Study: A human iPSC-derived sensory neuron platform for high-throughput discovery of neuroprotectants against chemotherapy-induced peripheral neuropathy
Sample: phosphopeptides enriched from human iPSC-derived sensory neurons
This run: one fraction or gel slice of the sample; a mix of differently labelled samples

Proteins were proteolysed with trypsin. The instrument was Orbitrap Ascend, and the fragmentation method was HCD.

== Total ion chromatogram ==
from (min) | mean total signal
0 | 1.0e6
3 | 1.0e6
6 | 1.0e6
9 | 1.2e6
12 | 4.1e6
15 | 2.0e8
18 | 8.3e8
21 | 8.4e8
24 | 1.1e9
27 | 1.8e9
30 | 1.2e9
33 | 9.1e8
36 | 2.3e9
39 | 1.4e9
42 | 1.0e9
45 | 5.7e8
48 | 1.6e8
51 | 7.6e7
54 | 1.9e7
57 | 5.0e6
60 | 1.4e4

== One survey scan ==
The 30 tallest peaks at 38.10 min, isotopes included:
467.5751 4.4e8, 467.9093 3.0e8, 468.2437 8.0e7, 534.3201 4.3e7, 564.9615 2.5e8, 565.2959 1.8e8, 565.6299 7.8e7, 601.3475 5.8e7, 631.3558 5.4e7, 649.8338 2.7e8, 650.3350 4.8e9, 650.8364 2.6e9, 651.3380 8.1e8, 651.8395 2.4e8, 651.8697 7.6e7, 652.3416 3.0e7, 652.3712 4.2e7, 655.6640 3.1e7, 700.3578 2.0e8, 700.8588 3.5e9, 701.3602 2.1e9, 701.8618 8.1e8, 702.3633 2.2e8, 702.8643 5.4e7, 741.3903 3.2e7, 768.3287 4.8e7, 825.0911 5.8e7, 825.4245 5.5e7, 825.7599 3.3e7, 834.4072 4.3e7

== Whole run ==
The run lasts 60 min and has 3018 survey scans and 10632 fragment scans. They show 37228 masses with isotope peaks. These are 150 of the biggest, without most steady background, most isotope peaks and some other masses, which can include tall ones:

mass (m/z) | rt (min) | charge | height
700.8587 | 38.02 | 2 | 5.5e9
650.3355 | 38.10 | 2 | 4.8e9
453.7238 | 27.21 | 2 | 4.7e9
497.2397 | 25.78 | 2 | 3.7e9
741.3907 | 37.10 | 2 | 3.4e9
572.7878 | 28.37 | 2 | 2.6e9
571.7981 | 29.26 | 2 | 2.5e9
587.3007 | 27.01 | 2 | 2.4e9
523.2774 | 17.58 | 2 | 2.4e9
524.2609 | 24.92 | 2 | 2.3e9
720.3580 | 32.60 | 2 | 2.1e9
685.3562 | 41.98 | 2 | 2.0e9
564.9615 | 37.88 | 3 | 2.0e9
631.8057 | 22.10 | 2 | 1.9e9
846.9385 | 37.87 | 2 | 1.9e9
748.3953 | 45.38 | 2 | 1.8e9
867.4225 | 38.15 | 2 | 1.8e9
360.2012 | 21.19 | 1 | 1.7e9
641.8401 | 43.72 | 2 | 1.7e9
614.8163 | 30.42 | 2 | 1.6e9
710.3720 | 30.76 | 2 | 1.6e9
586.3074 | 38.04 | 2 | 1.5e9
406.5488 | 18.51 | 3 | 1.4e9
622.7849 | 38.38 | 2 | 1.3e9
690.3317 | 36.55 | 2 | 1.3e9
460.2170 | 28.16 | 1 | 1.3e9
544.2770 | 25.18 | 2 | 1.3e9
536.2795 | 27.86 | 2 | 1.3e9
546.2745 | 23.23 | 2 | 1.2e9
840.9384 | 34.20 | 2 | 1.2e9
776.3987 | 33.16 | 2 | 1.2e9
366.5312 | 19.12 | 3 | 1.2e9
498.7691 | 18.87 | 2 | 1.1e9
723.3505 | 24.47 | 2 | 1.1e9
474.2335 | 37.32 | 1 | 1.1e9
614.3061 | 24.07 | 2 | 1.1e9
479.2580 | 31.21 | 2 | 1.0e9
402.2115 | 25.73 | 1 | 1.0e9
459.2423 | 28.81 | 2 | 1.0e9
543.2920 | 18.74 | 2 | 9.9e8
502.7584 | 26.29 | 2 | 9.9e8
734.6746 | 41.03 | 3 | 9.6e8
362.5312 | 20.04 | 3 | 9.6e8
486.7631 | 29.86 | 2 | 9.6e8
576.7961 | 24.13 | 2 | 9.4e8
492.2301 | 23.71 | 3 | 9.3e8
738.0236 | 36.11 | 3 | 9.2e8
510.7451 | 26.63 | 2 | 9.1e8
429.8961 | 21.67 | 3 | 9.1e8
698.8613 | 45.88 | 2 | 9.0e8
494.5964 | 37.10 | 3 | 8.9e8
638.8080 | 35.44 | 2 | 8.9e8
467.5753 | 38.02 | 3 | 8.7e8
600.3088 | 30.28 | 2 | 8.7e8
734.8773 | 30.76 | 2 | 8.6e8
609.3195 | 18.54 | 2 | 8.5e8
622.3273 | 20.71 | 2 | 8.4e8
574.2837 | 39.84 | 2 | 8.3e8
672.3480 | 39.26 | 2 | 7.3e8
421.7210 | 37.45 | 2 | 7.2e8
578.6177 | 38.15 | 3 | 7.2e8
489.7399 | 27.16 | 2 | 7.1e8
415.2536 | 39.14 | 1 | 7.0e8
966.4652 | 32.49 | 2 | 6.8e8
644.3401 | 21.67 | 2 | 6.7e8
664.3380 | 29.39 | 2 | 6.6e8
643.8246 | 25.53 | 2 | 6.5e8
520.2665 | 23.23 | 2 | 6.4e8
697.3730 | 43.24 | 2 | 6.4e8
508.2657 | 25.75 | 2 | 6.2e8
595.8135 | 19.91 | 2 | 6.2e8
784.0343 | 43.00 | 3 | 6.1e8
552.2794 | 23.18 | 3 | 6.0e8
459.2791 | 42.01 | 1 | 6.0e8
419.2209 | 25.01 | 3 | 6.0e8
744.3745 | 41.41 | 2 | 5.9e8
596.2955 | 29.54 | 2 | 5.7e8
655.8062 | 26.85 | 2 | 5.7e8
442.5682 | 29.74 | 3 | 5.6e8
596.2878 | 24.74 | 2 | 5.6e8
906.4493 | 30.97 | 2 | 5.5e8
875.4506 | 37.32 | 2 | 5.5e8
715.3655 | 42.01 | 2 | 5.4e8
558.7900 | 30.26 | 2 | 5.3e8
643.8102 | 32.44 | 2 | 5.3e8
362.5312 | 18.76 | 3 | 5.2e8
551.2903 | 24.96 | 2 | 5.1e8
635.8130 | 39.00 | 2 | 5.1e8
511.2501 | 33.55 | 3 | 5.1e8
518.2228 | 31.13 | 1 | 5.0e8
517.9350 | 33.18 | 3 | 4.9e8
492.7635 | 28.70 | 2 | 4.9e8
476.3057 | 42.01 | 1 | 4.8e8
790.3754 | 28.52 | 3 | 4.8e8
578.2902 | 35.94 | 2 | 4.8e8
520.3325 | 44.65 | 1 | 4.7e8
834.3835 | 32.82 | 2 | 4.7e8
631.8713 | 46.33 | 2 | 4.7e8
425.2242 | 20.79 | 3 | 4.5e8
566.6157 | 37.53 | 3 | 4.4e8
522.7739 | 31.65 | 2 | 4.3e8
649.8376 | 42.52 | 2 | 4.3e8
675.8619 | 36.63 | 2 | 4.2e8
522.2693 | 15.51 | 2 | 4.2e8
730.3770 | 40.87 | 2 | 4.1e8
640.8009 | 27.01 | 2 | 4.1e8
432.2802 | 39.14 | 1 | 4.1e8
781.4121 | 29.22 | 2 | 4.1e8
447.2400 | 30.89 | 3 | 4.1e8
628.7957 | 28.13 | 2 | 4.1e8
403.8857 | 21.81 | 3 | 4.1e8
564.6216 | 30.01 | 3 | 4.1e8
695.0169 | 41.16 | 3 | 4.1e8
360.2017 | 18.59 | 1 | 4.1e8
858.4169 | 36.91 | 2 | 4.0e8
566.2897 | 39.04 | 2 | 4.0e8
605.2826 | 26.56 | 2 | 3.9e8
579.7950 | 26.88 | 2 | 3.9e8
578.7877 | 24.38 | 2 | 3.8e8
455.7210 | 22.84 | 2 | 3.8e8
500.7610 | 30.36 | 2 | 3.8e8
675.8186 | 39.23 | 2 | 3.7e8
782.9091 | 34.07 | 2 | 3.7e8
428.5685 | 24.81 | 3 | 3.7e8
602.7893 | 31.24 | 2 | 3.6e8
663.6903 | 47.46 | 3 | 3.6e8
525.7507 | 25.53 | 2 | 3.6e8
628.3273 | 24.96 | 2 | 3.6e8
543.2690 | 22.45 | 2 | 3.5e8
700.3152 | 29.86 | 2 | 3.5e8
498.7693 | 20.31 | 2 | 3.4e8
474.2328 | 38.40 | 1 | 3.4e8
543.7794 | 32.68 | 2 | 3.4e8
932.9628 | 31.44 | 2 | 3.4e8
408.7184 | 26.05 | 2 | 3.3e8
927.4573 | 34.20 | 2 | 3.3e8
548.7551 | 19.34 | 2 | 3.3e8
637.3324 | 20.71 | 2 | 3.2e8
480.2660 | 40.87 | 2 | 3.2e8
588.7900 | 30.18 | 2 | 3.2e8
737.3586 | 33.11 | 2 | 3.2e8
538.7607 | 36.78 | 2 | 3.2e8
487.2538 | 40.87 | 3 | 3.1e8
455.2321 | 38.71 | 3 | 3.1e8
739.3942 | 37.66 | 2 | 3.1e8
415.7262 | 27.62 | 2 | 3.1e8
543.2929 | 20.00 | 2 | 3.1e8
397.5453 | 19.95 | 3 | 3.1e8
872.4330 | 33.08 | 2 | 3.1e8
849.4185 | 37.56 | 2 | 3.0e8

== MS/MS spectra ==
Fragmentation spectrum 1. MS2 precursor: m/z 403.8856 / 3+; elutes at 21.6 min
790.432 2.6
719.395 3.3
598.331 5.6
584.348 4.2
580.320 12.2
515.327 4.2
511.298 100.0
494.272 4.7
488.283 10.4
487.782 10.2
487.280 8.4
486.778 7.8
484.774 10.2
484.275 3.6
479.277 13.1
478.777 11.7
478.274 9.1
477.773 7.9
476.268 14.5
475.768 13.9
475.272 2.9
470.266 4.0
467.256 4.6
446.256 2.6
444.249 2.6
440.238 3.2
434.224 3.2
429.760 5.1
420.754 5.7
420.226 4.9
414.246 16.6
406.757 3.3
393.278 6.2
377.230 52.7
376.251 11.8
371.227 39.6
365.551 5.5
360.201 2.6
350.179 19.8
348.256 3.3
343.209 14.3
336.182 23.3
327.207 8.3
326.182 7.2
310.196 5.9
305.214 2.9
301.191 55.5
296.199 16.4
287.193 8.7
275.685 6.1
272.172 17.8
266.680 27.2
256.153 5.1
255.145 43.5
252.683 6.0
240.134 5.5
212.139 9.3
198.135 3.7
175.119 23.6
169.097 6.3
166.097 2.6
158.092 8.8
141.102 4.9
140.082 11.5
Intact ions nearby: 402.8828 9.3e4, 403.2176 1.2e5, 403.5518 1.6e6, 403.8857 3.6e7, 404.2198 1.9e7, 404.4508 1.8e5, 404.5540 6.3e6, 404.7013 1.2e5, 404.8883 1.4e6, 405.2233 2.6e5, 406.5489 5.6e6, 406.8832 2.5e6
Candidate peptides:
* [TMTpro]-ARS[Phospho]PAAPR 99%
Fragment annotation:
511.298,y5
301.191,b3-H3PO4^2
255.145,y2-NH3
371.227,precursor-H3PO4^3
266.680,b2^2
175.119,y1
350.179,b3^2
272.172,y2
414.246,y4
343.209,y3
580.320,y6-H3PO4
376.251,b1
158.092,y1-NH3
326.182,y3-NH3
169.097,internal-PA
420.754,b6-H3PO4^2
240.134,internal-PAA
256.153,y5^2
141.102,internal-PA-CO
494.272,y5-NH3
515.327,b2-NH3
348.256,a1
434.224,b5^2
305.214,tag ion

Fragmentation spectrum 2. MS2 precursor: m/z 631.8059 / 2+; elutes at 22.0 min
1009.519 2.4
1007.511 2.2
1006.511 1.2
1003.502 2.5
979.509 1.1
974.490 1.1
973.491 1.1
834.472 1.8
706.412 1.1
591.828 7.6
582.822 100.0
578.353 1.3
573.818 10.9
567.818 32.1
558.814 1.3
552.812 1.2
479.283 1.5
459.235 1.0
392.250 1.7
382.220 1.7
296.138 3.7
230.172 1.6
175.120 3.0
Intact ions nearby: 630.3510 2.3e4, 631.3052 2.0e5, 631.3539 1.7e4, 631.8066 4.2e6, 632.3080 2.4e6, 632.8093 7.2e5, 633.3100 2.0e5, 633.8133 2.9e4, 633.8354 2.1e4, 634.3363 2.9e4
Candidate peptides:
* [TMTpro]-SSVQGASS[Phospho]R 55%
* [TMTpro]-SSVQGAS[Phospho]SR 40%
The peaks do not settle the modification site.
Fragment annotation, assuming the first:
582.822,precursor-H3PO4^2
175.120,y1
834.472,b6
392.250,b1
479.283,b2
578.353,b3
706.412,b4
459.235,y5-H3PO4

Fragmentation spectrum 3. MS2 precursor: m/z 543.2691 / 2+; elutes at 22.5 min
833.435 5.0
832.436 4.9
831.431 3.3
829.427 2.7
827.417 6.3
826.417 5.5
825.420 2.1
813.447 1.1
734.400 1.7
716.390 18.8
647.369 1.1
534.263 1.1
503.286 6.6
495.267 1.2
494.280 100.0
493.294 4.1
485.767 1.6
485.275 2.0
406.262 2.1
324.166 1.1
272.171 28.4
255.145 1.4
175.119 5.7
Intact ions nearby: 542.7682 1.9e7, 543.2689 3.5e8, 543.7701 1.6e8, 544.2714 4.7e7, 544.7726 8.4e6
Candidate peptides:
* [TMTpro]-TSPGS[Phospho]PR 99%
Fragment annotation:
494.280,precursor-H3PO4^2
272.171,y2
716.390,b5-H3PO4
175.119,y1
493.294,b2
406.262,b1
255.145,y2-NH3
495.267,y5-H3PO4
647.369,b4
534.263,precursor-H2O^2
813.447,b6-H3PO4

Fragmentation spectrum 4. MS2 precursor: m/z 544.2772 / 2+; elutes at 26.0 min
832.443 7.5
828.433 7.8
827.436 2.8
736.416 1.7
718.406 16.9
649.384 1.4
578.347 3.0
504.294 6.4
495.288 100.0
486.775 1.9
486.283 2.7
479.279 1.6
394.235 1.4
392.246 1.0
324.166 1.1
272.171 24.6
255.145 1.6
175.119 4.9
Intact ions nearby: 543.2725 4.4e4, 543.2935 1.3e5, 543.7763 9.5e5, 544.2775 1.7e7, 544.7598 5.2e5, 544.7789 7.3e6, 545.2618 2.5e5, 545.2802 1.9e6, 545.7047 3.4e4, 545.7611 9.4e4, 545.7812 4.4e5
Candidate peptides:
* [TMTpro]-SSVAS[Phospho]PR 99%
Fragment annotation:
495.288,precursor-H3PO4^2
272.171,y2
718.406,b5-H3PO4
175.119,y1
578.347,b3
255.145,y2-NH3
479.279,b2
649.384,b4
392.246,b1

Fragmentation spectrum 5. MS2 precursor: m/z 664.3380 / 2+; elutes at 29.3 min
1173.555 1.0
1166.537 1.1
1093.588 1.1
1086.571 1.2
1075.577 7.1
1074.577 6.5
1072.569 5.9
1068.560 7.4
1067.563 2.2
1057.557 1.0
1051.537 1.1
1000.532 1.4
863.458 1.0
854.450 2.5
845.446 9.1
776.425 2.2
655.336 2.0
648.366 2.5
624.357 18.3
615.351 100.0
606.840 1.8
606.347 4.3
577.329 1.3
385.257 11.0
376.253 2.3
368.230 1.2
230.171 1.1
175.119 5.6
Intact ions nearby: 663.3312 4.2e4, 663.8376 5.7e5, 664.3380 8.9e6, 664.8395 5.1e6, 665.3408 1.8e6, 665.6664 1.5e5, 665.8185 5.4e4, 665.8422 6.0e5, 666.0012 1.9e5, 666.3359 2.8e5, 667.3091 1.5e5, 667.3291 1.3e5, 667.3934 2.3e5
Candidate peptides:
* [TMTpro]-ASGGAQS[Phospho]PLR 99%
Fragment annotation:
615.351,precursor-H3PO4^2
385.257,y3
845.446,b7-H3PO4
175.119,y1
854.450,y9-H3PO4
648.366,b5
376.253,b1
776.425,b6
655.336,precursor-H2O^2
577.329,b4
368.230,y3-NH3

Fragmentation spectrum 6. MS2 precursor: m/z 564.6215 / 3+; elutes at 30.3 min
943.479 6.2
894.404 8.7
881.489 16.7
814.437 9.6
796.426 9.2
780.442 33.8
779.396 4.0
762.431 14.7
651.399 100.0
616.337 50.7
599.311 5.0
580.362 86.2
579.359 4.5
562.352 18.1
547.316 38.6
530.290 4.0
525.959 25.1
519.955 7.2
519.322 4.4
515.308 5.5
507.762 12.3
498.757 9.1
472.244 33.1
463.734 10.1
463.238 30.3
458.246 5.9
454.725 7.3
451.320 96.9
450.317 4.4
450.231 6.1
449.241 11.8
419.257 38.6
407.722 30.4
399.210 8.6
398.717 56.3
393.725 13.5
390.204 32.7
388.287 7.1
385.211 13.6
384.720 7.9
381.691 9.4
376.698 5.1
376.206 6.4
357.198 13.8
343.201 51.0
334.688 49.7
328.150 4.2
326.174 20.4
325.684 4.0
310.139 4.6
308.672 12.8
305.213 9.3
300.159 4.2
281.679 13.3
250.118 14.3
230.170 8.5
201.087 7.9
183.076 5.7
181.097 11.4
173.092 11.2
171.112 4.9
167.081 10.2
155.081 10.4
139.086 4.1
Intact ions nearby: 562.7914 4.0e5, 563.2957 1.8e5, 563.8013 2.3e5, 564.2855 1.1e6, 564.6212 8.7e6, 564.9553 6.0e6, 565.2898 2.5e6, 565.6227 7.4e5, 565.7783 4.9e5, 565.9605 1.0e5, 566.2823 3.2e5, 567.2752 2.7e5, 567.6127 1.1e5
Candidate peptides:
* [TMTpro]-NQS[Phospho]PTEAEK[TMTpro] 99%
Fragment annotation:
651.399,y3
451.320,y1
580.362,y2
616.337,b3-H3PO4
547.316,b2
419.257,b1
780.442,y4
562.352,y2-H2O
881.489,y5
762.431,y4-H2O
281.679,y2-H2O^2
173.092,internal-EA-CO
814.437,b5-H3PO4
305.213,tag ion
894.404,b5-H2O
201.087,internal-EA
943.479,b6-H3PO4
183.076,internal-EA-H2O
310.139,internal-PTE-H2O
519.322,a2
328.150,internal-PTE
530.290,b2-NH3

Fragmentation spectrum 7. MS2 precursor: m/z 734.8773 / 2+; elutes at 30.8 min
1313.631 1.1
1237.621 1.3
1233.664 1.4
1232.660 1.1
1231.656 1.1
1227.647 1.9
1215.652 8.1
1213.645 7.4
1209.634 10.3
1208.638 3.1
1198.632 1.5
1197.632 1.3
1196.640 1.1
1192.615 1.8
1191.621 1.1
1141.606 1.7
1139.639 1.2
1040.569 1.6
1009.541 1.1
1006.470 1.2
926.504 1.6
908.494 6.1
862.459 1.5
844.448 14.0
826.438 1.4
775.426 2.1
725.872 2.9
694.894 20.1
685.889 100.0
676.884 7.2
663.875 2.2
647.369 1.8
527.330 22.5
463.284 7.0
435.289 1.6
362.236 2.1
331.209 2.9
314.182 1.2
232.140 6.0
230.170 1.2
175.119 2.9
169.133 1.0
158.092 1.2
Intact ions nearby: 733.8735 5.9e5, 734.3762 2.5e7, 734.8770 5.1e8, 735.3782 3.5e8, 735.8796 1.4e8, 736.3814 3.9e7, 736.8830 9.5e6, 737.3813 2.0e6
Candidate peptides:
* [TMTpro]-GTPSQS[Phospho]PVVGR 99%
Fragment annotation:
685.889,precursor-H3PO4^2
527.330,y5
844.448,b6-H3PO4
463.284,b2
908.494,y9-H3PO4
232.140,y2
725.872,precursor-H2O^2
175.119,y1
331.209,y3
775.426,b5
362.236,b1
647.369,b4
1040.569,b8-H3PO4
435.289,a2
1237.621,b9
1139.639,b9-H3PO4
314.182,y3-NH3
158.092,y1-NH3
1006.470,y9
1009.541,y10-H3PO4

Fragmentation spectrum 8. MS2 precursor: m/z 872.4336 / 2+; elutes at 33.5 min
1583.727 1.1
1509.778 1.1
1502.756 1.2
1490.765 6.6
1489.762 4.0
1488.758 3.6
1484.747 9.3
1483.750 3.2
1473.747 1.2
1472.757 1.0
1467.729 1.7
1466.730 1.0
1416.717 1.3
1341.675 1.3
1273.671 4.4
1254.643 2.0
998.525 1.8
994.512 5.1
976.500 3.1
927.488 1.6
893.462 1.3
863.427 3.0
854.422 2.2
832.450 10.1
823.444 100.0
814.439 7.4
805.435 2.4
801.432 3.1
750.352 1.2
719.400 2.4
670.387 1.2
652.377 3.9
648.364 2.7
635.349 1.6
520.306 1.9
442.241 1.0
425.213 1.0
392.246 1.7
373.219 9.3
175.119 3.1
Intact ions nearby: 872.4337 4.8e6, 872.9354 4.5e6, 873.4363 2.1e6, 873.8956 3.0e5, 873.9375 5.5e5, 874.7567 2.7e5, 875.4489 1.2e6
Candidate peptides:
* [TMTpro]-SGAQASSTPLS[Phospho]PTR 99%
Fragment annotation:
823.444,precursor-H3PO4^2
373.219,y3
994.512,b8
1273.671,b11-H3PO4
652.377,y6-H3PO4
175.119,y1
976.500,b8-H2O
863.427,precursor-H2O^2
648.364,b4
719.400,b5
1254.643,y13-H3PO4
520.306,b3
998.525,y10-H3PO4
392.246,b1
927.488,y9-H3PO4
893.462,b7
750.352,y6
442.241,y4-H3PO4

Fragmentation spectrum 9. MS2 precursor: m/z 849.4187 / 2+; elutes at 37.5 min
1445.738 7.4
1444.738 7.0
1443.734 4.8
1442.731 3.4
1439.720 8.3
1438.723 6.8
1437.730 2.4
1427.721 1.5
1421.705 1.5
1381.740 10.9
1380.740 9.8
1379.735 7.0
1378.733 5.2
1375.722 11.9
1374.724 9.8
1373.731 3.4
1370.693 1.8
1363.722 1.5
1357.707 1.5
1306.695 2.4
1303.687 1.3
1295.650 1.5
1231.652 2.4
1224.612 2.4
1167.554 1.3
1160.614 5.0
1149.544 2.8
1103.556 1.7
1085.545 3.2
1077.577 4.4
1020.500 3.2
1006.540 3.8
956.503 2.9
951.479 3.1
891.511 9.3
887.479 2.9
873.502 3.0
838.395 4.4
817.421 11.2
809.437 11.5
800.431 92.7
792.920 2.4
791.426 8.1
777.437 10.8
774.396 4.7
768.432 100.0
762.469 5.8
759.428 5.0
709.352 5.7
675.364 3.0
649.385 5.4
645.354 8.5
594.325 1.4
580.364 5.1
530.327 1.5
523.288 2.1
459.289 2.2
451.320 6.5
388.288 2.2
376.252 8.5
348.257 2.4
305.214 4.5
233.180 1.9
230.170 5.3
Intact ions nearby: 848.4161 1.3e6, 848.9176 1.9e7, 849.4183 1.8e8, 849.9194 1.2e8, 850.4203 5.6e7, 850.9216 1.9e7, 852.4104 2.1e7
Candidate peptides:
* [TMTpro]-AM[Oxidation]ADELS[Phospho]EK[TMTpro] 99%
Fragment annotation:
800.431,precursor-H3PO4^2
817.421,precursor-CH4SO^2
891.511,y5-H3PO4
645.354,b4-CH4SO
376.252,b1
451.320,y1
762.469,y4-H3PO4
709.352,b4
649.385,y3-H3PO4
580.364,y2
774.396,b5-CH4SO
305.214,tag ion
838.395,b5
1077.577,y7-H3PO4
1006.540,y6-H3PO4
1020.500,b7-H3PO4
951.479,b6
887.479,b6-CH4SO
1149.544,b8-H3PO4
1224.612,y8-H3PO4
348.257,a1
459.289,b2-CH4SO
523.288,b2
530.327,b3-CH4SO
594.325,b3

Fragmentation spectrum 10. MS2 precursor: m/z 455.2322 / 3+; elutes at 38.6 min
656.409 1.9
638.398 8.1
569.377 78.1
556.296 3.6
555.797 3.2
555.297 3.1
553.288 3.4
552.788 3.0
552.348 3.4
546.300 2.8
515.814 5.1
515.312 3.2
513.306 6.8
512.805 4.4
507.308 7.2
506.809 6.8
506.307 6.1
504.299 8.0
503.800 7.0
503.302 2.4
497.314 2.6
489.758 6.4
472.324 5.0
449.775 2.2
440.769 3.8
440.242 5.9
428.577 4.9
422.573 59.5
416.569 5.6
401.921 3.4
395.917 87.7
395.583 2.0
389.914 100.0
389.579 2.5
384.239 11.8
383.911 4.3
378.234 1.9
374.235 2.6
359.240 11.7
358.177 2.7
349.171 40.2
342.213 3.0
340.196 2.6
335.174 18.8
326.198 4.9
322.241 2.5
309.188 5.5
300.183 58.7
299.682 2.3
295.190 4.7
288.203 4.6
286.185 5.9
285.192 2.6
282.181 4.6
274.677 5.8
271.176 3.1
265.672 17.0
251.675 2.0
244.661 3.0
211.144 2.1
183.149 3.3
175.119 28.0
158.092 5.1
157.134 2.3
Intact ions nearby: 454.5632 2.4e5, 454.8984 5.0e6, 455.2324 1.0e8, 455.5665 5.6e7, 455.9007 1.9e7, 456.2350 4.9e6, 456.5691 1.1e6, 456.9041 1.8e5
Candidate peptides:
* [TMTpro]-S[Phospho]RS[Phospho]PLAIR 99%
Fragment annotation:
569.377,y5
422.573,precursor-H3PO4^3
349.171,b3-H3PO4^2
175.119,y1
265.672,b2-H3PO4^2
359.240,y3
638.398,y6-H3PO4
489.758,b6-H3PO4^2
158.092,y1-NH3
472.324,y4
282.181,internal-PLA
288.203,y2
552.348,y5-NH3
271.176,y2-NH3
342.213,y3-NH3
546.300,b7-H3PO4^2
285.192,y5^2

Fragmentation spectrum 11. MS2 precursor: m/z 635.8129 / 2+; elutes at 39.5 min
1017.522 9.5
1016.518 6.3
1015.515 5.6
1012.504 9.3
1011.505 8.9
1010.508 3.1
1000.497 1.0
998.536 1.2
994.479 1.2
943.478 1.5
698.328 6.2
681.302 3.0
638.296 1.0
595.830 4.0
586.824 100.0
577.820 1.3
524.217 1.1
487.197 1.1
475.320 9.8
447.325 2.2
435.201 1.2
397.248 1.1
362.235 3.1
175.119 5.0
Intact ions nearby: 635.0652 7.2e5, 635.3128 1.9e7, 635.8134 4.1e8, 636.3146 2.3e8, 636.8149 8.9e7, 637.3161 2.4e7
Candidate peptides:
* [TMTpro]-GLPPS[Phospho]MER 99%
Fragment annotation:
586.824,precursor-H3PO4^2
475.320,b2
698.328,y6-H3PO4
175.119,y1
362.235,b1
447.325,a2
435.201,y3
998.536,b7-H3PO4

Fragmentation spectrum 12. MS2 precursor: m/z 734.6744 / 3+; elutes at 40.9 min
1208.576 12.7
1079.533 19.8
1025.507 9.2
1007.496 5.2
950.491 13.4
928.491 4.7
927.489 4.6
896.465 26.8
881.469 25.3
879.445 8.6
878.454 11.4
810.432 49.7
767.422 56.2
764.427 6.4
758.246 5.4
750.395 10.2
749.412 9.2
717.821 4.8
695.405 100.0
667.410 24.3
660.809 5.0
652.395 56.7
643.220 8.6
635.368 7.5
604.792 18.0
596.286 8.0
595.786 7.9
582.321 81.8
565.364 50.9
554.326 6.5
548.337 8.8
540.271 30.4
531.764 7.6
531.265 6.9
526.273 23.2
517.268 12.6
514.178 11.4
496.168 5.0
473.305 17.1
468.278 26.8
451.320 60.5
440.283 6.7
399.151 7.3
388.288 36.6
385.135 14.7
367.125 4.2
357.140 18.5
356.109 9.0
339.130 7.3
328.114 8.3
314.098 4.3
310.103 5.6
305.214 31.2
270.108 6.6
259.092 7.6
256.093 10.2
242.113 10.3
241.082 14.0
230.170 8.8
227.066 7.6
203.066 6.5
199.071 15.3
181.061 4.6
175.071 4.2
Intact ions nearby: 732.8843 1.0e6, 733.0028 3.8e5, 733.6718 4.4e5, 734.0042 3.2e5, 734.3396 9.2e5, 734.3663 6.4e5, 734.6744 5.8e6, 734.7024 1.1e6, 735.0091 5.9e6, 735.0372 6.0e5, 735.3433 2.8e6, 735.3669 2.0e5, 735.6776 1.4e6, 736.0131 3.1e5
Candidate peptides:
* [TMTpro]-YNLDAS[Phospho]EEEDSNK[TMTpro] 99%
Fragment annotation:
695.405,b3
582.321,b2
451.320,y1
652.395,y3
767.422,y4
565.364,y2
810.432,b4
305.214,tag ion
468.278,b1
896.465,y5
881.469,b5
667.410,a3
1079.533,b7-H3PO4
241.082,internal-EE-H2O
950.491,b6-H3PO4
1208.576,b8-H3PO4
878.454,y5-H2O
750.395,y4-NH3
1025.507,y6
749.412,y4-H2O
548.337,y2-NH3
879.445,y5-NH3
259.092,internal-EE
635.368,y3-NH3
440.283,a1
554.326,a2
203.066,internal-DS
1007.496,y6-H2O
175.071,internal-DS-CO

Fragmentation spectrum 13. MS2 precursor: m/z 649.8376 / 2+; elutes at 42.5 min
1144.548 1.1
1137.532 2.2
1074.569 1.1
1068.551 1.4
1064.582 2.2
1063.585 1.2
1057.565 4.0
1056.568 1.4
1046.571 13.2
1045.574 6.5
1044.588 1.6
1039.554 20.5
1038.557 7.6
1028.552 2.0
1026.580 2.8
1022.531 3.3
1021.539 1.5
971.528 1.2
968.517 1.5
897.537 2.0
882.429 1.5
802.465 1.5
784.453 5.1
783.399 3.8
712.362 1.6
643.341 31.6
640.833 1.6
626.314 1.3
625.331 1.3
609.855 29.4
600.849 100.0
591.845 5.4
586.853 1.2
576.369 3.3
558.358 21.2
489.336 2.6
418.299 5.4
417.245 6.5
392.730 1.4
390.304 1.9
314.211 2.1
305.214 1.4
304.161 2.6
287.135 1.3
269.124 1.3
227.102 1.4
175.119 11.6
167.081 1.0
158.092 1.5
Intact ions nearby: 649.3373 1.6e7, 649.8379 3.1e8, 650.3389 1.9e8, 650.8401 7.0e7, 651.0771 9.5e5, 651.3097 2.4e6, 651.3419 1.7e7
Candidate peptides:
* [TMTpro]-LAS[Phospho]PELER 99%
Fragment annotation:
600.849,precursor-H3PO4^2
643.341,y5
558.358,b3-H3PO4
175.119,y1
417.245,y3
418.299,b1
784.453,b5-H3PO4
783.399,y7-H3PO4
1026.580,b7-H3PO4
304.161,y2
489.336,b2
897.537,b6-H3PO4
390.304,a1
640.833,precursor-H2O^2
712.362,y6-H3PO4
882.429,b5
158.092,y1-NH3
227.102,internal-PE
305.214,tag ion
626.314,y5-NH3
287.135,y2-NH3
625.331,y5-H2O

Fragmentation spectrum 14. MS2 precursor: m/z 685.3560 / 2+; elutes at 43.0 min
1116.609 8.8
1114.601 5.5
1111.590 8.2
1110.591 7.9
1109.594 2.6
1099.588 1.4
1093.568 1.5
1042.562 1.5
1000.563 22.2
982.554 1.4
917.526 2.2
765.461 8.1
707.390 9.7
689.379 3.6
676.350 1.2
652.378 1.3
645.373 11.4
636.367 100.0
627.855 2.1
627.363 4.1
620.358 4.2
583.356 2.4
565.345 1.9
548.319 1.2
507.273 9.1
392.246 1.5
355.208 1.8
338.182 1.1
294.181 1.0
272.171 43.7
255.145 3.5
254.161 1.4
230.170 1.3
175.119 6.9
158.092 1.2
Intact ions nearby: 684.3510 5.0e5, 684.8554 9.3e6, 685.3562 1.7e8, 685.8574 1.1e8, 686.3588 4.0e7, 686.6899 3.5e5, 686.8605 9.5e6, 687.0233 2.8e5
Candidate peptides:
* [TMTpro]-SDISPLT[Phospho]PR 99%
Fragment annotation:
636.367,precursor-H3PO4^2
272.171,y2
1000.563,b7-H3PO4
707.390,b4
507.273,b2
765.461,y7-H3PO4
175.119,y1
620.358,b3
689.379,b4-H2O
255.145,y2-NH3
917.526,b6
565.345,y5-H3PO4
355.208,y3-H3PO4
392.246,b1
254.161,y2-H2O
652.378,y6-H3PO4
676.350,precursor-H2O^2
158.092,y1-NH3

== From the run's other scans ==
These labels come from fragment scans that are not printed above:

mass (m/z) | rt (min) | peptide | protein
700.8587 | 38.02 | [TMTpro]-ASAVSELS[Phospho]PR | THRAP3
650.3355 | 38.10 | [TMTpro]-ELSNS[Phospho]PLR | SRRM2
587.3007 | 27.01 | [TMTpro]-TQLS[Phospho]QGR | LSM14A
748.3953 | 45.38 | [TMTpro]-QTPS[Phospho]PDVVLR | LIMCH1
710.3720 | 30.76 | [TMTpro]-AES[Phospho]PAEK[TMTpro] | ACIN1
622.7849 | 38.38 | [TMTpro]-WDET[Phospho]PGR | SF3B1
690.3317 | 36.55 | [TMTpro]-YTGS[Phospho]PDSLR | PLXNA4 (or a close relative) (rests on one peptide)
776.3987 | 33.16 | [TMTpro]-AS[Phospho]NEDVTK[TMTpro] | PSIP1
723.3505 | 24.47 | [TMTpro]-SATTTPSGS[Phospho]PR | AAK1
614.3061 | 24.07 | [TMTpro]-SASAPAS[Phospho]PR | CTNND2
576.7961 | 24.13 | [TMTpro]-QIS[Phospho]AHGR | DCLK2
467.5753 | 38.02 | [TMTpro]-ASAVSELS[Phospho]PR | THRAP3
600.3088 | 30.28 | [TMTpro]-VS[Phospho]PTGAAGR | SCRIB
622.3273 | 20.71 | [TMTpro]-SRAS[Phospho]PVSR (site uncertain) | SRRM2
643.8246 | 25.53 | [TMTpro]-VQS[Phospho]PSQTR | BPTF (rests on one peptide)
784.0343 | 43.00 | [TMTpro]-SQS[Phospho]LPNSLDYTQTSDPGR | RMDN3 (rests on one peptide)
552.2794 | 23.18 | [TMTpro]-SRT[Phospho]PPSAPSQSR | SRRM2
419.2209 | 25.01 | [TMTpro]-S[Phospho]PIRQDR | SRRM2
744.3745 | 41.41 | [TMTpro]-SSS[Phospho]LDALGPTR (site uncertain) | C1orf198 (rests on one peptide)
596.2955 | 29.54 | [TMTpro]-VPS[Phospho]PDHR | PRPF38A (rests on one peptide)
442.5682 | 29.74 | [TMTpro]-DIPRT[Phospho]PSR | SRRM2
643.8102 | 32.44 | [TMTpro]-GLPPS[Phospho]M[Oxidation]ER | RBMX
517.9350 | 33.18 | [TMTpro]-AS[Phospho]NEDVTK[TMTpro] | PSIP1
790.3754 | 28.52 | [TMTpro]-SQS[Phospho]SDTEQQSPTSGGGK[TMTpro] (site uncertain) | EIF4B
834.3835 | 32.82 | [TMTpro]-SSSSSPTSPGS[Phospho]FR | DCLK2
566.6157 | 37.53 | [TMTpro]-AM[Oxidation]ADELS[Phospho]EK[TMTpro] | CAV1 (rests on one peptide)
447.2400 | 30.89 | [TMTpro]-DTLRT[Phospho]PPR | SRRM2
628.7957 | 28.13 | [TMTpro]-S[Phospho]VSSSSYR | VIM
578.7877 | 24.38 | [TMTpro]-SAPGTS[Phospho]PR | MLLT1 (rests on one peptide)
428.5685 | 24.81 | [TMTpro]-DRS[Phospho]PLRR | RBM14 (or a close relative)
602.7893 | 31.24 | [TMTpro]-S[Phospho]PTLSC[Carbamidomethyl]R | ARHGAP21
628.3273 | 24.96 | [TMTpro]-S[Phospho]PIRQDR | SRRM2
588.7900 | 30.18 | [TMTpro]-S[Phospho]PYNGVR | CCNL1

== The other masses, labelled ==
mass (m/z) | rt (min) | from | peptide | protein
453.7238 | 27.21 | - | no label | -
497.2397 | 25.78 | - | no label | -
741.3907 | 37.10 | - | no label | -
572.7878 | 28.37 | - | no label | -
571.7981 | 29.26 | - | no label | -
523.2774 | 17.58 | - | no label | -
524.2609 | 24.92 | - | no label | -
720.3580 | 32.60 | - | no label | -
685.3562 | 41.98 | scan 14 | [TMTpro]-SDISPLT[Phospho]PR | MAP1B
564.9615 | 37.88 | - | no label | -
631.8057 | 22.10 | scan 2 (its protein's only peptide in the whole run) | [TMTpro]-SSVQGASS[Phospho]R (site uncertain) | BAG3 (rests on one peptide)
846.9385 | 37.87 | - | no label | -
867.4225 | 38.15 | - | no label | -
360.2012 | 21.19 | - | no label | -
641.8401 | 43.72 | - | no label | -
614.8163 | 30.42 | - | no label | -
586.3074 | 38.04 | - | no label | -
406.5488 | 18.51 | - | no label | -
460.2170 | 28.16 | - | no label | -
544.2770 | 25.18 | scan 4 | [TMTpro]-SSVAS[Phospho]PR | MAP2
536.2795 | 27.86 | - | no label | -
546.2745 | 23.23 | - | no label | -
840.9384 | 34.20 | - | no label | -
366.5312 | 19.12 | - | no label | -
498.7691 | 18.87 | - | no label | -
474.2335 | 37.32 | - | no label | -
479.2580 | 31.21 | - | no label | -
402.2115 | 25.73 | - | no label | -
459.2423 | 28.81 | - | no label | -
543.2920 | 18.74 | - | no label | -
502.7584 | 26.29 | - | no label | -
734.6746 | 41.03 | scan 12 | [TMTpro]-YNLDAS[Phospho]EEEDSNK[TMTpro] | ZRANB2 (or a close relative)
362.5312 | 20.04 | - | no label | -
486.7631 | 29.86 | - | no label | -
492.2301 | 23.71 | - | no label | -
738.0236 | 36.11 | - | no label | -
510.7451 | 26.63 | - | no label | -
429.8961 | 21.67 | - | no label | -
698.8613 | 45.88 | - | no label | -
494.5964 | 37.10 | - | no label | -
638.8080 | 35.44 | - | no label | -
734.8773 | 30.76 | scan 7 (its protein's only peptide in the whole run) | [TMTpro]-GTPSQS[Phospho]PVVGR | AGFG1 (rests on one peptide)
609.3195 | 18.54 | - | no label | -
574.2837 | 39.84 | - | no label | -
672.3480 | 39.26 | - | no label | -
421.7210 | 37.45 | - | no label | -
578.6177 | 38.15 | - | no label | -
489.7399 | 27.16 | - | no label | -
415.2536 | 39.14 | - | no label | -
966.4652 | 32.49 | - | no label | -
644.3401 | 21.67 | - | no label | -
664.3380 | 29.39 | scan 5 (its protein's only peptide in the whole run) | [TMTpro]-ASGGAQS[Phospho]PLR | ANKRD54 (rests on one peptide)
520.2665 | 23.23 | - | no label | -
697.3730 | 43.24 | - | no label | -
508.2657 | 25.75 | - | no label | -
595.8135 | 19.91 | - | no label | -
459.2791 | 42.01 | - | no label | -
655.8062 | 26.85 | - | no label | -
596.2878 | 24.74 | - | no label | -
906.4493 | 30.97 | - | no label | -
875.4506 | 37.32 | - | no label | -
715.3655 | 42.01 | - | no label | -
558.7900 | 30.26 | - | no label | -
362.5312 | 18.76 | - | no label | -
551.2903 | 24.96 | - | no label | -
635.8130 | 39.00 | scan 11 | [TMTpro]-GLPPS[Phospho]MER | RBMX
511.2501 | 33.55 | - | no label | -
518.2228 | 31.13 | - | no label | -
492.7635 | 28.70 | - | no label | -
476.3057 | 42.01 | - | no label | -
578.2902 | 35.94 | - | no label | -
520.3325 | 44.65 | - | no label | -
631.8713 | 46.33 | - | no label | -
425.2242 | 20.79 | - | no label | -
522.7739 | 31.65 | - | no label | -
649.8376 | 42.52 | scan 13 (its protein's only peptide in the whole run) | [TMTpro]-LAS[Phospho]PELER | JUND (or a close relative) (rests on one peptide)
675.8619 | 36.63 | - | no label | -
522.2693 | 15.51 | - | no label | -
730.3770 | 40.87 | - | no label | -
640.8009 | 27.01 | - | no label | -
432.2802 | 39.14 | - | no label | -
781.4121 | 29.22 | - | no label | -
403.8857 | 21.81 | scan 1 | [TMTpro]-ARS[Phospho]PAAPR | GAS2L1
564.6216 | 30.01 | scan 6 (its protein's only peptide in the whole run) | [TMTpro]-NQS[Phospho]PTEAEK[TMTpro] | NUP88 (rests on one peptide)
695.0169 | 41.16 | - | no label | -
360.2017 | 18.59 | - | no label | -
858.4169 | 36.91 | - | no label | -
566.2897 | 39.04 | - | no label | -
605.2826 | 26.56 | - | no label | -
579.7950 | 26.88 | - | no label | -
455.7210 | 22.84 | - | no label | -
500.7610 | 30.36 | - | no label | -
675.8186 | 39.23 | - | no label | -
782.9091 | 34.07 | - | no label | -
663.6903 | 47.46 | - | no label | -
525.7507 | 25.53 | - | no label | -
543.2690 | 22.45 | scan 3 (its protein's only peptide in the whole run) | [TMTpro]-TSPGS[Phospho]PR | CCDC86 (or a close relative) (rests on one peptide)
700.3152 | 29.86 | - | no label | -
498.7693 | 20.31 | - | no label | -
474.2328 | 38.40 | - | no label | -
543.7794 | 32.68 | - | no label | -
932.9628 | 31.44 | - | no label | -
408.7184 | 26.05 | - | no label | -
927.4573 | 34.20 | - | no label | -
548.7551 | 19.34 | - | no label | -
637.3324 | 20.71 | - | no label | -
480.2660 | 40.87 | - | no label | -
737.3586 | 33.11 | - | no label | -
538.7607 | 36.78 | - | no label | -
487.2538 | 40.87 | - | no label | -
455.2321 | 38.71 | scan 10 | [TMTpro]-S[Phospho]RS[Phospho]PLAIR | SRRM2
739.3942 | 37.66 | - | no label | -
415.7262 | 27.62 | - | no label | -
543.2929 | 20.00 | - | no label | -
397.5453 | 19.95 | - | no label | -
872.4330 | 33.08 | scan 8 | [TMTpro]-SGAQASSTPLS[Phospho]PTR | LMNA
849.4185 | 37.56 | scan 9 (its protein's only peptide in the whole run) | [TMTpro]-AM[Oxidation]ADELS[Phospho]EK[TMTpro] | CAV1 (rests on one peptide)

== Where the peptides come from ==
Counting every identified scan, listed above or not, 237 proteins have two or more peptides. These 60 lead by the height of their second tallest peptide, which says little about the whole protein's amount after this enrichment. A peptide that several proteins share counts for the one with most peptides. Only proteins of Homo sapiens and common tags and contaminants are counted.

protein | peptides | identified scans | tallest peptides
Serine/arginine repetitive matrix protein 2 (SRRM2, Q9UQ35) | 54 | 374 | 4.8e9 8.4e8 6.0e8
Serine/threonine-protein kinase DCLK2 (DCLK2, Q8N568) | 4 | 26 | 9.4e8 4.7e8 2.1e7
RNA-binding motif protein, X chromosome (RBMX, P38159) | 6 | 72 | 5.3e8 2.5e8 9.3e7
Serine/arginine repetitive matrix protein 1 (SRRM1, Q8IYB3) | 22 | 60 | 5.1e8 2.2e8 1.6e8
Heat shock protein HSP 90-beta (HSP90AB1, P08238) | 4 | 28 | 1.9e8 1.7e8 2.8e7
Microtubule-associated protein 2 (MAP2, P11137) | 5 | 20 | 1.3e9 1.3e8 3.1e6
Adenomatous polyposis coli protein (APC, P25054) | 6 | 13 | 1.7e8 1.2e8 2.1e6
Bcl-2-associated transcription factor 1 (BCLAF1, Q9NYF8) | 8 | 19 | 7.0e8 1.1e8 1.3e7
Serine/threonine-protein kinase DCLK1 (DCLK1, O15075) | 2 | 12 | 1.4e8 8.4e7
Microtubule-associated protein 1B (MAP1B, P46821) | 12 | 42 | 2.0e9 7.7e7 4.6e7
LIM and calponin homology domains-containing protein 1 (LIMCH1, Q9UPQ0) | 4 | 31 | 1.8e9 5.7e7 7.1e6
RNA binding motif protein, X-linked-like-1 (RBMXL1, Q96E39) | 2 | 8 | 6.0e7 5.6e7
Kinesin-like protein KIF1B (KIF1B, O60333) | 2 | 14 | 1.3e8 5.4e7
Myristoylated alanine-rich C-kinase substrate (MARCKS, P29966) | 7 | 53 | 1.9e8 4.8e7 4.4e6
Nuclear factor 1 B-type (NFIB, O00712) | 3 | 13 | 6.5e7 4.8e7 1.0e6
Forkhead box protein K1 (FOXK1, P85037) | 3 | 6 | 2.6e8 4.4e7 9.8e6
Hepatic and glial cell adhesion molecule (HEPACAM, Q14CZ8) | 5 | 26 | 4.5e7 3.5e7 2.4e7
Plectin (PLEC, Q15149) | 6 | 20 | 7.1e7 3.5e7 2.1e7
Heterogeneous nuclear ribonucleoprotein M (HNRNPM, P52272) | 4 | 6 | 6.1e7 3.5e7 1.8e7
Rho GTPase-activating protein 21 (ARHGAP21, Q5T5U3) | 5 | 14 | 3.6e8 3.4e7 2.2e6
Protocadherin-7 (PCDH7, O60245) | 2 | 7 | 2.0e8 3.1e7
Protein LSM14 homolog A (LSM14A, Q8ND56) | 2 | 22 | 2.4e9 2.8e7
Glial fibrillary acidic protein (GFAP, P14136) | 13 | 39 | 1.2e8 2.7e7 1.8e7
Dihydropyrimidinase-related protein 3 (DPYSL3, Q14195) | 3 | 34 | 3.0e8 2.7e7 0
Paralemmin-1 (PALM, O75781) | 4 | 12 | 1.1e8 2.5e7 2.2e7
Vimentin (VIM, P08670) | 8 | 18 | 4.1e8 1.9e7 7.2e6
182 kDa tankyrase-1-binding protein (TNKS1BP1, Q9C0C2) | 7 | 14 | 2.1e8 1.7e7 4.4e6
Microtubule-associated protein 4 (MAP4, P27816) | 4 | 6 | 2.4e7 1.7e7 1.6e5
Apoptotic chromatin condensation inducer in the nucleus (ACIN1, Q9UKV3) | 7 | 16 | 1.6e9 1.6e7 3.9e6
Splicing factor 3B subunit 1 (SF3B1, O75533) | 3 | 30 | 1.3e9 1.4e7 2.2e6
Protein SCAF11 (SCAF11, Q99590) | 4 | 13 | 3.0e7 1.2e7 1.0e7
Transcriptional regulator ATRX (ATRX, P46100) | 3 | 8 | 2.4e7 1.2e7 3.7e6
Protein polybromo-1 (PBRM1, Q86U86) | 3 | 5 | 7.3e7 1.2e7 1.9e5
PC4 and SFRS1-interacting protein (PSIP1, O75475) | 2 | 15 | 1.2e9 1.1e7
Sentrin-specific protease 3 (SENP3, Q9H4L4) | 2 | 2 | 2.0e7 1.1e7
Proline-rich protein 14 (PRR14, Q9BWN1) | 2 | 3 | 2.2e7 1.0e7
ATPase WRNIP1 (WRNIP1, Q96S55) | 4 | 5 | 6.5e7 9.9e6 1.8e6
Cdc42 effector protein 4 (CDC42EP4, Q9H3Q1) | 3 | 27 | 2.2e7 9.6e6 3.6e6
Forkhead box protein K2 (FOXK2, Q01167) | 2 | 4 | 4.3e7 9.6e6
Protein LYRIC (MTDH, Q86UE4) | 4 | 18 | 9.4e7 9.5e6 4.8e6
Bridge-like lipid transfer protein family member 1 (BLTP1, Q2LD37) | 7 | 11 | 1.1e8 9.4e6 4.2e6
Protein AHNAK2 (AHNAK2, Q8IVF2) | 3 | 4 | 2.4e7 9.4e6 1.9e6
Serine/threonine-protein kinase MARK2 (MARK2, Q7KZI7) | 2 | 9 | 1.2e7 9.3e6
Protein scribble homolog (SCRIB, Q14160) | 5 | 13 | 8.7e8 9.2e6 2.4e6
Protein KIBRA (WWC1, Q8IX03) | 3 | 3 | 1.5e7 9.1e6 2.4e5
Splicing regulator ARVCF (ARVCF, O00192) | 5 | 7 | 3.4e7 8.5e6 1.6e6
Phosphatidylinositol polyphosphate 5-phosphatase type IV (INPP5E, Q9NRR6) | 2 | 7 | 1.6e7 8.2e6
Heterogeneous nuclear ribonucleoprotein A1 (HNRNPA1, P09651) (or a close relative) | 2 | 7 | 1.3e7 7.7e6
TBC1 domain family member 10B (TBC1D10B, Q4KMP7) | 2 | 12 | 1.4e8 7.4e6
Neural cell adhesion molecule 1 (NCAM1, P13591) | 2 | 9 | 1.5e7 7.2e6
Adenomatous polyposis coli protein 2 (APC2, O95996) | 3 | 5 | 2.1e7 7.1e6 0
Ankyrin repeat and IBR domain-containing protein 1 (ANKIB1, Q9P2G1) | 3 | 4 | 1.4e7 7.1e6 1.4e6
AMP deaminase 2 (AMPD2, Q01433) | 2 | 7 | 8.7e6 6.7e6
Cyclin-dependent kinase 12 (CDK12, Q9NYV4) | 5 | 8 | 7.6e6 6.5e6 5.1e6
RNA polymerase-associated protein LEO1 (LEO1, Q8WVC0) | 4 | 8 | 2.3e7 6.5e6 1.4e6
GAS2-like protein 1 (GAS2L1, Q99501) | 4 | 27 | 4.1e8 6.3e6 4.6e6
Sodium/potassium-transporting ATPase subunit alpha-1 (ATP1A1, P05023) | 2 | 3 | 1.5e7 5.8e6
Junctional cadherin 5-associated protein (JCAD, Q9P266) | 2 | 2 | 1.2e7 5.8e6
Catenin delta-2 (CTNND2, Q9UQB3) | 5 | 18 | 1.1e9 5.5e6 0
Isoform 2 of Zinc finger Ran-binding domain-containing protein 2 (ZRANB2, O95218-2) | 2 | 16 | 9.6e8 5.5e6